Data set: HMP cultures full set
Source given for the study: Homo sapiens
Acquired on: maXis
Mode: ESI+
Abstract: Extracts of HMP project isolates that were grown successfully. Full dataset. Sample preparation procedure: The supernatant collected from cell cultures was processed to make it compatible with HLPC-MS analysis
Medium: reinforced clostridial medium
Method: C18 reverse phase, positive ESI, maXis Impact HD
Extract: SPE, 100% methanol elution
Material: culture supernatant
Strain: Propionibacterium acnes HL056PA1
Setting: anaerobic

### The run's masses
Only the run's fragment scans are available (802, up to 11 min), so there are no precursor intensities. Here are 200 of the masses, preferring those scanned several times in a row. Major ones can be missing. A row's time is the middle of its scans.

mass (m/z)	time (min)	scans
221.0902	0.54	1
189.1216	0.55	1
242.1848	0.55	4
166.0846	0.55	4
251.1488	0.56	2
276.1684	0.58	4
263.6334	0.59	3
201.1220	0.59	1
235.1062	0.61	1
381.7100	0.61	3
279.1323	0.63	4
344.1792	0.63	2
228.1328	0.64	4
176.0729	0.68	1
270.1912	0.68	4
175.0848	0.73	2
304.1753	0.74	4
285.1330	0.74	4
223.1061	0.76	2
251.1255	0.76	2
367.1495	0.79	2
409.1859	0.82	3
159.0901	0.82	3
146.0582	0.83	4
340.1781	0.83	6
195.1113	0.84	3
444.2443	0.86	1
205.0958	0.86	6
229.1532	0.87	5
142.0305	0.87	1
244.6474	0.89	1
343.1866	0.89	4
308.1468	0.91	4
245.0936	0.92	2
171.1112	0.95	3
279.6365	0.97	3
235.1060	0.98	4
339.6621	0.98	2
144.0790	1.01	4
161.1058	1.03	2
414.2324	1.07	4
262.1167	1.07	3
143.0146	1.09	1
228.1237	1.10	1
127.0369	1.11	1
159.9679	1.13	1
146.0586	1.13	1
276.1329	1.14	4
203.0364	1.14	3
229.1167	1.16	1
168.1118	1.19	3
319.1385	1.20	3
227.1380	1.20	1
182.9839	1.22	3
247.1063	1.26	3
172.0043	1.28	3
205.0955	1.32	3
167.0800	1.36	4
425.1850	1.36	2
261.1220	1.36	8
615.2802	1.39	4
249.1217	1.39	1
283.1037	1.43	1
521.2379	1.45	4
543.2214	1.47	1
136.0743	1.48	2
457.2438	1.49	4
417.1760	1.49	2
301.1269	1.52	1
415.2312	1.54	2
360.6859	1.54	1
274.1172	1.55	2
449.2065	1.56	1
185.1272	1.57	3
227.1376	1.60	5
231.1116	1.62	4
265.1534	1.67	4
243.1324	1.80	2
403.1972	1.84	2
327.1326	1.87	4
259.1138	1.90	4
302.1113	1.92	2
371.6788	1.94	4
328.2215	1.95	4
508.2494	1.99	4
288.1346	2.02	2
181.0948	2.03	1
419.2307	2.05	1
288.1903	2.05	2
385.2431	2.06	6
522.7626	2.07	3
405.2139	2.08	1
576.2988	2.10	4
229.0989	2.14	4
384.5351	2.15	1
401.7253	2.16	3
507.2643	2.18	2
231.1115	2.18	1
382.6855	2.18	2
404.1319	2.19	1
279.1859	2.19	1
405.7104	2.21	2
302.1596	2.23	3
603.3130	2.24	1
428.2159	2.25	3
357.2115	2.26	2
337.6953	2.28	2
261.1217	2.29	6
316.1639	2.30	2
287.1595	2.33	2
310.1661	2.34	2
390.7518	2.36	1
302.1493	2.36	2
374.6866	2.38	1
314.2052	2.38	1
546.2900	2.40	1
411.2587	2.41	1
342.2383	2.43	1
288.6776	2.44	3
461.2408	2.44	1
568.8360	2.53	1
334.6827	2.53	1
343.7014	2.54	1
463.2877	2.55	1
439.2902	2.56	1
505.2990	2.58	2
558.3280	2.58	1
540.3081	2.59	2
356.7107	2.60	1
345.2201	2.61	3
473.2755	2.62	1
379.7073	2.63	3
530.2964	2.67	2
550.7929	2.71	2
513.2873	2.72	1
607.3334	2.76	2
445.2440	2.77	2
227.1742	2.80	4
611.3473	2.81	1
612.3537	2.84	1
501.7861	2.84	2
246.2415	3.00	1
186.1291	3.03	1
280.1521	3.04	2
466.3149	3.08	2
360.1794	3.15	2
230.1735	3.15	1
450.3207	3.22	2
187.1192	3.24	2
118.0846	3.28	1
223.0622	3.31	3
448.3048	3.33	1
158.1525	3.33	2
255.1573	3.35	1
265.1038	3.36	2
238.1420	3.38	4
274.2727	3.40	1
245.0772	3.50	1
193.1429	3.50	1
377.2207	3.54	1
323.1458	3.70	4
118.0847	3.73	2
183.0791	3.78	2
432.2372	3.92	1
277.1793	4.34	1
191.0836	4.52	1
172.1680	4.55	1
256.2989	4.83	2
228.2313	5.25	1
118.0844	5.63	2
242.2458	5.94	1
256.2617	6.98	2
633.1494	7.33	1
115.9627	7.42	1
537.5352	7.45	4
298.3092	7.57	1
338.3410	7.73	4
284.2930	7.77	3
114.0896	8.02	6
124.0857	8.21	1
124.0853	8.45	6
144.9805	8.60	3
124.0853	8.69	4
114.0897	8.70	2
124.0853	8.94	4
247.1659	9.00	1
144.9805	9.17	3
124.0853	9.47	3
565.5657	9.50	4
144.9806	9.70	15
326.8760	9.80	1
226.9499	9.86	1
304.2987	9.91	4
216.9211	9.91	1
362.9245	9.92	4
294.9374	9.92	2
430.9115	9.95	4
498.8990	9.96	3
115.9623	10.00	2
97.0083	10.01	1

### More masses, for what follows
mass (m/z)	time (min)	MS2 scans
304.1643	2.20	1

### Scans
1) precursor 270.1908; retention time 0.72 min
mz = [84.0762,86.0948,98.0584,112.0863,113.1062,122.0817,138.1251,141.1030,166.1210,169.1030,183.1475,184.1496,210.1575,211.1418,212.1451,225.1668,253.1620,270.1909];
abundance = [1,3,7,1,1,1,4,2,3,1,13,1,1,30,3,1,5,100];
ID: Ion C12H24N5O2+, likely [M+H]+ of C12H23N5O2; structure open. Likely class: Carboxylic acids and derivatives.
Structure candidates for C12H23N5O2 [M+H]+, most likely first: cyclo(L-Leu-Arg), CC(C)CC1NC(=O)C(CCCNC(=N)N)NC1=O 0.44; CCC(C)C1NC(=O)C(CCCNC(=N)N)NC1=O (in silico) 0.07; other 0.49

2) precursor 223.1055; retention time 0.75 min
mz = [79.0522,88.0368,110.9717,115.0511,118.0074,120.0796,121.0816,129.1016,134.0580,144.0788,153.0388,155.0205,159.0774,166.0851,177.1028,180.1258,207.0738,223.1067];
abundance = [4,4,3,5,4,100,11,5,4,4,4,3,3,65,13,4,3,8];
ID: [M+H]+ of C11H14N2O3; probably Glycyl-phenylalanine, NCC(=O)NC(Cc1ccccc1)C(=O)O or a near isomer.

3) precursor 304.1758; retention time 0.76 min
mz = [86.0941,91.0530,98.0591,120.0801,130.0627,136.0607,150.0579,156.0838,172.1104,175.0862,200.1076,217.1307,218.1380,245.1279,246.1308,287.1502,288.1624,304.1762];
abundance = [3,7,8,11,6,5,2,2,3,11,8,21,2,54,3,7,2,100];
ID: [M+H]+ of C15H21N5O2; probably N=C(N)NCCCC1NC(=O)C(Cc2ccccc2)NC1=O or a near isomer.

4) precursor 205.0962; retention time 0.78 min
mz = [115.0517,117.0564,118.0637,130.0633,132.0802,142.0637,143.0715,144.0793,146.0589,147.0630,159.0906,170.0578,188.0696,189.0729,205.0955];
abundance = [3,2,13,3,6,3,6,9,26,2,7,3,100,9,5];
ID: Tryptophan, C11H12N2O2, [M+H]+, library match (level 2). SMILES c1cccc2c(CC(N)C(=O)O)c[nH]c12 The isomer O=C(O)CNCc1c[nH]c2ccccc12 fits about as well.

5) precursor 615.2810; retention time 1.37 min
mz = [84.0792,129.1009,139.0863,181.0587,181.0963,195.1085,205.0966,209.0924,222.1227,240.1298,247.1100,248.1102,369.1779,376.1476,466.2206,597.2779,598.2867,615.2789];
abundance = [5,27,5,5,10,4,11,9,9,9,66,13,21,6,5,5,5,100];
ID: Ion C26H43N6O9S+, likely [M+H]+ of C26H42N6O9S; structure open.
Structure candidates for C26H42N6O9S [M+H]+, most likely first: CSCCC(NC(=O)C1CCCN1C(=O)C(CCC(=O)O)NC(=O)C(CCCCN)NC(=O)C1CCC(=O)N1)C(=O)O (in silico) 0.23; other 0.77

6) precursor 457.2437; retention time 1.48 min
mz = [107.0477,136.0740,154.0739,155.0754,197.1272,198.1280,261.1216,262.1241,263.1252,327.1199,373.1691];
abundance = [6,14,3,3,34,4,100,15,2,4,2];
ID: [M+H]+ of C24H32N4O5; a weak lead is Mabetailiamide, CC(C)C1NC(=O)C2CCCN2C(=O)C(Cc2ccc(O)cc2)NC(=O)C2CCCN2C1=O or something close to it.

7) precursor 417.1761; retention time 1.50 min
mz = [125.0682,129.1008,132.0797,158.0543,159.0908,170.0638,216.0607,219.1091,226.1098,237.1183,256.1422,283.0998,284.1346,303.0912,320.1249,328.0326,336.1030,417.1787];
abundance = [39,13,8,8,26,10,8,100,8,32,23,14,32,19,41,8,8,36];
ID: [M+H]+ of C20H24N4O6; probably O=C(O)CC(NC(=O)C(Cc1c[nH]c2ccccc12)NC(=O)C1CCCN1)C(=O)O or a near isomer. This scan alone may not settle the call.

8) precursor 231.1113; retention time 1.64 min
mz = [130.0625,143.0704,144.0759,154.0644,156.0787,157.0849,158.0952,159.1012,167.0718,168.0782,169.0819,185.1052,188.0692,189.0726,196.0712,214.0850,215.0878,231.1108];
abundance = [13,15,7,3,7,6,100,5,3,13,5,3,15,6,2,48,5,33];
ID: C13H14N2O2, seen as [M+H]+. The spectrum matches Tetrahydroharman-3-carboxylic acid, CC1NC(C(=O)O)Cc2c1[nH]c1ccccc21 (MSI level 2).

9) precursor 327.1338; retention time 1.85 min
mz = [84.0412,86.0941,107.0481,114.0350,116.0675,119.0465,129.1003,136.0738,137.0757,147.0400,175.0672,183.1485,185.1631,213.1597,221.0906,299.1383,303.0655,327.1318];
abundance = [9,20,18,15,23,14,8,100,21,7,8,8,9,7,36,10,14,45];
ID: Ion C18H19N2O4+, likely [M+H]+ of C18H18N2O4; structure open.
Structure candidates, most likely first: O=C1NC(Cc2ccc(O)cc2)C(=O)NC1Cc1ccc(O)cc1 as [M+H]+ 0.47; Tyr-Tyr, NC(Cc1ccc(O)cc1)C(=O)NC(Cc1ccc(O)cc1)C(=O)O as [M+H-H2O]+ 0.05; other 0.48

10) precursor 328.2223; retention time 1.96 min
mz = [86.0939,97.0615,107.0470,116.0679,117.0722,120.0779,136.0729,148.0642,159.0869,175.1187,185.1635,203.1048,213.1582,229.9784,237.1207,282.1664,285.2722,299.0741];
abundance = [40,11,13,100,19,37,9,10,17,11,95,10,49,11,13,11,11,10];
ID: Ion C16H30N3O4+, likely [M+H]+ of C16H29N3O4; structure open. Much of the strong signal is not assigned to this ion.

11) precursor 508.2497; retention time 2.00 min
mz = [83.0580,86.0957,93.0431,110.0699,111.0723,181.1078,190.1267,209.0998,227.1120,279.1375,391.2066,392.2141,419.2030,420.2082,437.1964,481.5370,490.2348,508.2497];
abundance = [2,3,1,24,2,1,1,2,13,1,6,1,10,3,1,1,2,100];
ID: Ion C22H34N7O7+, likely [M+H]+ of C22H33N7O7; structure open.
Structure candidates for C22H33N7O7 [M+H]+, most likely first: CC(C)CC(NC(=O)CNC(=O)C1CCC(=O)N1)C(=O)NC(Cc1cnc[nH]1)C(=O)NC(C)C(=O)O (in silico) 0.12; CCC(C)C(NC(=O)CNC(=O)C1CCC(=O)N1)C(=O)NC(Cc1cnc[nH]1)C(=O)NC(C)C(=O)O (in silico) 0.07; other 0.81

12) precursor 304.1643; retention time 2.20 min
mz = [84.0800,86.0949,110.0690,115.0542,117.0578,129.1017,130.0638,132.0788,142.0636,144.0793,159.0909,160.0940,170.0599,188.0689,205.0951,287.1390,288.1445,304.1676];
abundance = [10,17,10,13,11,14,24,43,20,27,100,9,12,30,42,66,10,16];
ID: [M+H]+ of C16H21N3O3; a weak lead is tryptophylvaline, CC(C)C(NC(=O)C(N)Cc1c[nH]c2ccccc12)C(=O)O or something close to it.

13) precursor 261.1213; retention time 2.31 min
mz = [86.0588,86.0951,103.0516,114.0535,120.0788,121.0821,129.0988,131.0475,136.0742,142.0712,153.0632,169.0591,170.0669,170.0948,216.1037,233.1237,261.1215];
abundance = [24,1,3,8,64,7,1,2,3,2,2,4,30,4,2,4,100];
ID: C14H16N2O3, [M+H]+: cyclo(Phe-4-Hyp) or an isomer (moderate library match). O=C1NC(Cc2ccccc2)C(=O)N2CC(O)CC12 Ambiguous: cyclo(-L-Phe-D-6-Hyp) (O=C1C(Cc2ccccc2)NC(=O)C2(O)CCCN12) fits too.

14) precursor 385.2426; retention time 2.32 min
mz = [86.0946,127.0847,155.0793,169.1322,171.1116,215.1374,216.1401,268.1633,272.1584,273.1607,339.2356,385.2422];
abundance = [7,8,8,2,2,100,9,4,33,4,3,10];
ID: Ion C18H33N4O5+, likely [M+H]+ of C18H32N4O5; structure open.
Structure candidates for C18H32N4O5 [M+H]+, most likely first: CCC(C)C(N)C(=O)NCC(=O)N1CCCC1C(=O)NC(C(=O)O)C(C)C (in silico) 0.11; CC(C)CC(N)C(=O)NCC(=O)N1CCCC1C(=O)NC(C(=O)O)C(C)C (in silico) 0.11; other 0.78

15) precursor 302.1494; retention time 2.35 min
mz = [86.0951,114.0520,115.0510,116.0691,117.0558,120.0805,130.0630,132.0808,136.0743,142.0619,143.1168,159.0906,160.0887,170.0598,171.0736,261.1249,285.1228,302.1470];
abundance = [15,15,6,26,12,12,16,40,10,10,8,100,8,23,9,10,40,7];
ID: Mass differences fit NH3 to 285.1228. [M+H]+ of C16H19N3O3; probably trp-pro, NC(Cc1c[nH]c2ccccc12)C(=O)N1CCCC1C(=O)O or a near isomer. Likely class: Carboxylic acids and derivatives.

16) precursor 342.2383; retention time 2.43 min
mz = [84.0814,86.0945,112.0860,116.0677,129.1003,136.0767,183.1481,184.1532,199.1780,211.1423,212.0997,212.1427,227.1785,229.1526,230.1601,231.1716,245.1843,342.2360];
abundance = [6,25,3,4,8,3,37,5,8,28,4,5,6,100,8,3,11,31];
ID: [M+H]+ of C17H31N3O4. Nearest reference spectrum diprotin A, CCC(C)C(N)C(=O)N1CCCC1C(=O)NC(C(=O)O)C(C)CC; the fit is partial, so an isomer is as likely.

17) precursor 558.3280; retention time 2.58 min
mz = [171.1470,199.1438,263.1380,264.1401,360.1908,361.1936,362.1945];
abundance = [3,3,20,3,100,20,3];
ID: [M+H]+ of C29H43N5O6; probably CC(C)C(N)C(=O)NC(C(=O)N1CCCC1C(=O)N1CCCC1C(=O)NC(Cc1ccccc1)C(=O)O)C(C)C or a near isomer. Likely class: Polypeptides.

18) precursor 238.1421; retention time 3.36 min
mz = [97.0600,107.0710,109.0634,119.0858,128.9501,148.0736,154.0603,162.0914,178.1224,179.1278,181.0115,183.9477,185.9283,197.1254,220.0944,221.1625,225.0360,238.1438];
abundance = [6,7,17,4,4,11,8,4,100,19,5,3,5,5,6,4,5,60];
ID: Ion C13H20NO3+, likely [M+H]+ of C13H19NO3; structure open. This scan alone may not settle the call.

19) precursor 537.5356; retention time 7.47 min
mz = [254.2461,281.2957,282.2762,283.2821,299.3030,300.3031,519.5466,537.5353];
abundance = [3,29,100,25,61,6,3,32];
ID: [M+H]+ of C34H68N2O2; a weak lead is N-[2-(hexadecanoylamino)ethyl]hexadecanamide, CCCCCCCCCCCCCCCC(=O)NCCNC(=O)CCCCCCCCCCCCCCC or something close to it.

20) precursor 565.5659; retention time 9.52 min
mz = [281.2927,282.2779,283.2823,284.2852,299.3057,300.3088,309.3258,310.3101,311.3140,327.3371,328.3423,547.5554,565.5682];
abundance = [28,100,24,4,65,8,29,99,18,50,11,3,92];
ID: [M+H]+ of C36H72N2O2; probably N-[2-(hexadecanoylamino)ethyl]octadecanamide, CCCCCCCCCCCCCCCCCC(=O)NCCNC(=O)CCCCCCCCCCCCCCC or a near isomer. Likely class: Fatty Acyls.

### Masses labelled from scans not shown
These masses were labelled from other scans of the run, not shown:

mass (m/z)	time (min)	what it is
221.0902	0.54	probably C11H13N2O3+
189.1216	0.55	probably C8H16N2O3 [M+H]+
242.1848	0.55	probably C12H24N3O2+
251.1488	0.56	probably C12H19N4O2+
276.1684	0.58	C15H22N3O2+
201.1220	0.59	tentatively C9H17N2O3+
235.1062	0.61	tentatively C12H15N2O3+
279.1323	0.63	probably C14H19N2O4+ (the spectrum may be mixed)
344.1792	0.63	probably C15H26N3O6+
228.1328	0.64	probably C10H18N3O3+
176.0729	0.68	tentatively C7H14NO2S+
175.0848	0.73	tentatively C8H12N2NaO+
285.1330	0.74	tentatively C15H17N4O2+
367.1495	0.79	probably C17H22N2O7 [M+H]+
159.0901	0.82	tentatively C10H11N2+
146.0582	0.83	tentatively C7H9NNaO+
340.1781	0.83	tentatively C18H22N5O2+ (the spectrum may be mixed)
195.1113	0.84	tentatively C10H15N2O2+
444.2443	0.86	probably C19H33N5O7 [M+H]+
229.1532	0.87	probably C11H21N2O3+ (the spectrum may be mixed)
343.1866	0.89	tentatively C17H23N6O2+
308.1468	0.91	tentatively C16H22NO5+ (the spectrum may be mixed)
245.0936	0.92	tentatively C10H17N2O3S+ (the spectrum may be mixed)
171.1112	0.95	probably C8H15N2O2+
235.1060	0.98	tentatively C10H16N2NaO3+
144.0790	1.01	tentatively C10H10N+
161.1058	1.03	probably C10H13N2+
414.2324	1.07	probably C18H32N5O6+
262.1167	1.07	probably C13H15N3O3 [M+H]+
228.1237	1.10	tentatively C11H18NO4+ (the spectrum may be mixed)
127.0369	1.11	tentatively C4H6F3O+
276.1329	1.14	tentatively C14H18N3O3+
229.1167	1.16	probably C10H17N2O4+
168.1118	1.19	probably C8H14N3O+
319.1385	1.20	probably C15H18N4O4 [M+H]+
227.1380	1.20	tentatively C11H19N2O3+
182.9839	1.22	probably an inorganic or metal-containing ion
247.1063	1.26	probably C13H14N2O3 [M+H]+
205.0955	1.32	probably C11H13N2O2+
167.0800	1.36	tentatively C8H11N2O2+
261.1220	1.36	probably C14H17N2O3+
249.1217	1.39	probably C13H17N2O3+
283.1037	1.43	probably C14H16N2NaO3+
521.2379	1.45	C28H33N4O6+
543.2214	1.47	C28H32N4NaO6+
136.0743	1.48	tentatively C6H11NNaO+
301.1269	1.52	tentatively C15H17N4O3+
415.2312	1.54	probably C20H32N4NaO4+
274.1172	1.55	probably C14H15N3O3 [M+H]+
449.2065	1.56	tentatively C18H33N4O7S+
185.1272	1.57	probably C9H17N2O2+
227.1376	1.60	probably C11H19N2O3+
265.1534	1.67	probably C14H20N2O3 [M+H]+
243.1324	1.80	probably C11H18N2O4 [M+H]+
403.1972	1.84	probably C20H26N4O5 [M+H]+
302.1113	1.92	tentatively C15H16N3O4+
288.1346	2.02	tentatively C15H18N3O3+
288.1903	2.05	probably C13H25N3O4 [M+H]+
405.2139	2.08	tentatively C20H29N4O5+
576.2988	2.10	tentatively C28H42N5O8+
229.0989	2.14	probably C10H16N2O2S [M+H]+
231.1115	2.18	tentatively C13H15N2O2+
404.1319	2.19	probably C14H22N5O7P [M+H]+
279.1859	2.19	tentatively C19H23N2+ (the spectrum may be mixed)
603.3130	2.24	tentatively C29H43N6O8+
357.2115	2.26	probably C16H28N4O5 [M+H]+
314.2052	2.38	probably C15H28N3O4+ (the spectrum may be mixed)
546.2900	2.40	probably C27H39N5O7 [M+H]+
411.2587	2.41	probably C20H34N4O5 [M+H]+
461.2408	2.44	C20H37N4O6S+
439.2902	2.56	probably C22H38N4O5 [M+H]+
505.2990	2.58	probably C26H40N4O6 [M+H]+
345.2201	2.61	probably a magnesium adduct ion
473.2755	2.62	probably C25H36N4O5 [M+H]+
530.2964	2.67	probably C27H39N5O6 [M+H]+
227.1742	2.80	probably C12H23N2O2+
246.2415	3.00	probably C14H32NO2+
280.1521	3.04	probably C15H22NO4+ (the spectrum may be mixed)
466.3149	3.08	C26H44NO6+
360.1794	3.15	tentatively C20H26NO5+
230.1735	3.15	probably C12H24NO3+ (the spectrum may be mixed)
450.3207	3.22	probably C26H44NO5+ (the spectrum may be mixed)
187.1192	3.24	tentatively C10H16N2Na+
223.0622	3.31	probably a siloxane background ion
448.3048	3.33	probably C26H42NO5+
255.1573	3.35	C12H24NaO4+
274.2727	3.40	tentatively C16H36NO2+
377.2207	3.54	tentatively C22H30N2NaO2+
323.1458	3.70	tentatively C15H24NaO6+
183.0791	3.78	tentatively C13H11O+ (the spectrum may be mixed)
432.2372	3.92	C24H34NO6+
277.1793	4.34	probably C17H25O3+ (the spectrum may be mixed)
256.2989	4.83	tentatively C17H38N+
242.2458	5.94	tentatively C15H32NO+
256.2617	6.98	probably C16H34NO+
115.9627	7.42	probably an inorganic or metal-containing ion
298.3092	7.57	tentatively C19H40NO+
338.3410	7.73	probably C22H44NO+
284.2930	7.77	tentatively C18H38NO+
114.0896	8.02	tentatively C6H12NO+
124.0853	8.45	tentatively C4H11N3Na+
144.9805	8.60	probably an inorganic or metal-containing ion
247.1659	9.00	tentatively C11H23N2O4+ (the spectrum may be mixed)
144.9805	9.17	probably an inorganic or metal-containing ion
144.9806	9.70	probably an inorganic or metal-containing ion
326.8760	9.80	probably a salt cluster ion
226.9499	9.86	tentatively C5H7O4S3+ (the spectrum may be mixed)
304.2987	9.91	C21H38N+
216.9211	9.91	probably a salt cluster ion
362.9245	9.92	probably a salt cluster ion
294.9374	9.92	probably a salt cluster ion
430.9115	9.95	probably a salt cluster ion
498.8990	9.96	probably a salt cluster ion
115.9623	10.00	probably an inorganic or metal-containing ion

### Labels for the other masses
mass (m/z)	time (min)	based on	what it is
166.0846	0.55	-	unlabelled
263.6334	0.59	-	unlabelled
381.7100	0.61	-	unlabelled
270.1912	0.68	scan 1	probably C12H23N5O2 [M+H]+
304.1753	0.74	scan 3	likely N=C(N)NCCCC1NC(=O)C(Cc2ccccc2)NC1=O or an isomer, C15H21N5O2 [M+H]+
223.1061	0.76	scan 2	likely Glycyl-phenylalanine or an isomer, C11H14N2O3 [M+H]+
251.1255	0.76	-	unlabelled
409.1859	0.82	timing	probably [2M+H]+ of the molecule that gives 205.0958 (putatively Tryptophan or an isomer)
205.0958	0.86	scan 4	putatively Tryptophan or an isomer, C11H12N2O2 [M+H]+
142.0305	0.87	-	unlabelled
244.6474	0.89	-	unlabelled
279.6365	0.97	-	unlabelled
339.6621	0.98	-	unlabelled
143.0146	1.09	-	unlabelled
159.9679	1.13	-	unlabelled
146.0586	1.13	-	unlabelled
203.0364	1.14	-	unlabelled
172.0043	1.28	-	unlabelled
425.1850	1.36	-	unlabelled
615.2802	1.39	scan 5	probably C26H42N6O9S [M+H]+
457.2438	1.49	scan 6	tentatively Mabetailiamide or an isomer, C24H32N4O5 [M+H]+
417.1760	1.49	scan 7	likely O=C(O)CC(NC(=O)C(Cc1c[nH]c2ccccc12)NC(=O)C1CCCN1)C(=O)O or an isomer, C20H24N4O6 [M+H]+
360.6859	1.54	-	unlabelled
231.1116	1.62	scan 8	putatively Tetrahydroharman-3-carboxylic acid, C13H14N2O2 [M+H]+
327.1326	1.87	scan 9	probably C18H18N2O4 [M+H]+
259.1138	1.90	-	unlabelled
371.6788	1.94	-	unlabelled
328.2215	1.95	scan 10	probably C16H29N3O4 [M+H]+ (the spectrum may be mixed)
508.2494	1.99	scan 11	probably C22H33N7O7 [M+H]+
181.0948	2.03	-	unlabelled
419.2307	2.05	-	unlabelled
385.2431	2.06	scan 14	probably C18H32N4O5 [M+H]+
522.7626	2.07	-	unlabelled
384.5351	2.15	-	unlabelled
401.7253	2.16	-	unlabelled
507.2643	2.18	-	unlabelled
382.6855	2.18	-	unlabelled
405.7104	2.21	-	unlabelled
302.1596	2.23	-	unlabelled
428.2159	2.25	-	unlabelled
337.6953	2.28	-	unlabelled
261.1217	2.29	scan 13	tentatively cyclo(Phe-4-Hyp) or an isomer, C14H16N2O3 [M+H]+
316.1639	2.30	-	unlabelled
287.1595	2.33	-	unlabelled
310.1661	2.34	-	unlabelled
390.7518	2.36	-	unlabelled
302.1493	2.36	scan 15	likely trp-pro or an isomer, C16H19N3O3 [M+H]+
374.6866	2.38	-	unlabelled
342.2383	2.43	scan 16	tentatively diprotin A or an isomer, C17H31N3O4 [M+H]+
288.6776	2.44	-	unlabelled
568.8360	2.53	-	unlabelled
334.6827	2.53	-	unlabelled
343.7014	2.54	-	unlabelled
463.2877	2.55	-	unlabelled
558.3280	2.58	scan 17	likely CC(C)C(N)C(=O)NC(C(=O)N1CCCC1C(=O)N1CCCC1C(=O)NC(Cc1ccccc1)C(=O)O)C(C)C or an isomer, C29H43N5O6 [M+H]+
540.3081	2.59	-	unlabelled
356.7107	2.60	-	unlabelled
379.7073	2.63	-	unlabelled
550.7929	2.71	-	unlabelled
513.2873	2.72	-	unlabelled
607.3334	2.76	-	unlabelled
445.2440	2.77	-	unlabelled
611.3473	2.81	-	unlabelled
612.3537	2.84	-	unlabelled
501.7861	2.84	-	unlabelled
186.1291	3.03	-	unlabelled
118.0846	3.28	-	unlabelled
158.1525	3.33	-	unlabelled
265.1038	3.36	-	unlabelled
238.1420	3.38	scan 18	probably C13H19NO3 [M+H]+
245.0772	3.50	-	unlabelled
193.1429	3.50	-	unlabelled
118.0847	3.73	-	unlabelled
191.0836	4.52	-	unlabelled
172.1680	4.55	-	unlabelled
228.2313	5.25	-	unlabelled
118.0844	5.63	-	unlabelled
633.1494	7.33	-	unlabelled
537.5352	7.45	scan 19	tentatively N-[2-(hexadecanoylamino)ethyl]hexadecanamide or an isomer, C34H68N2O2 [M+H]+, usually a lab contaminant
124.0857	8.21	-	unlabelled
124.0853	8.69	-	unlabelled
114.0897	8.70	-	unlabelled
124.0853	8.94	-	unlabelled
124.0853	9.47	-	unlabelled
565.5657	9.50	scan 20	likely N-[2-(hexadecanoylamino)ethyl]octadecanamide or an isomer, C36H72N2O2 [M+H]+, usually a lab contaminant
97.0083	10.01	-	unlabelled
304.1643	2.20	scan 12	tentatively tryptophylvaline or an isomer, C16H21N3O3 [M+H]+

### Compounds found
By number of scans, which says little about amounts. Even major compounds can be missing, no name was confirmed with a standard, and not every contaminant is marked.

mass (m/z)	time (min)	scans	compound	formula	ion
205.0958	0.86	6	putatively Tryptophan or an isomer	C11H12N2O2	[M+H]+
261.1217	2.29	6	tentatively cyclo(Phe-4-Hyp) or an isomer	C14H16N2O3	[M+H]+
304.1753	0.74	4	likely N=C(N)NCCCC1NC(=O)C(Cc2ccccc2)NC1=O or an isomer	C15H21N5O2	[M+H]+
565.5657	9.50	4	likely N-[2-(hexadecanoylamino)ethyl]octadecanamide or an isomer, usually a lab contaminant	C36H72N2O2	[M+H]+
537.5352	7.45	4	tentatively N-[2-(hexadecanoylamino)ethyl]hexadecanamide or an isomer, usually a lab contaminant	C34H68N2O2	[M+H]+
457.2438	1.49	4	tentatively Mabetailiamide or an isomer	C24H32N4O5	[M+H]+
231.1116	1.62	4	putatively Tetrahydroharman-3-carboxylic acid	C13H14N2O2	[M+H]+
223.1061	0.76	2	likely Glycyl-phenylalanine or an isomer	C11H14N2O3	[M+H]+
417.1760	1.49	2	likely O=C(O)CC(NC(=O)C(Cc1c[nH]c2ccccc12)NC(=O)C1CCCN1)C(=O)O or an isomer	C20H24N4O6	[M+H]+
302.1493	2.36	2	likely trp-pro or an isomer	C16H19N3O3	[M+H]+
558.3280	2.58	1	likely CC(C)C(N)C(=O)NC(C(=O)N1CCCC1C(=O)N1CCCC1C(=O)NC(Cc1ccccc1)C(=O)O)C(C)C or an isomer	C29H43N5O6	[M+H]+
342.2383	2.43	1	tentatively diprotin A or an isomer	C17H31N3O4	[M+H]+
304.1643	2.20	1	tentatively tryptophylvaline or an isomer	C16H21N3O3	[M+H]+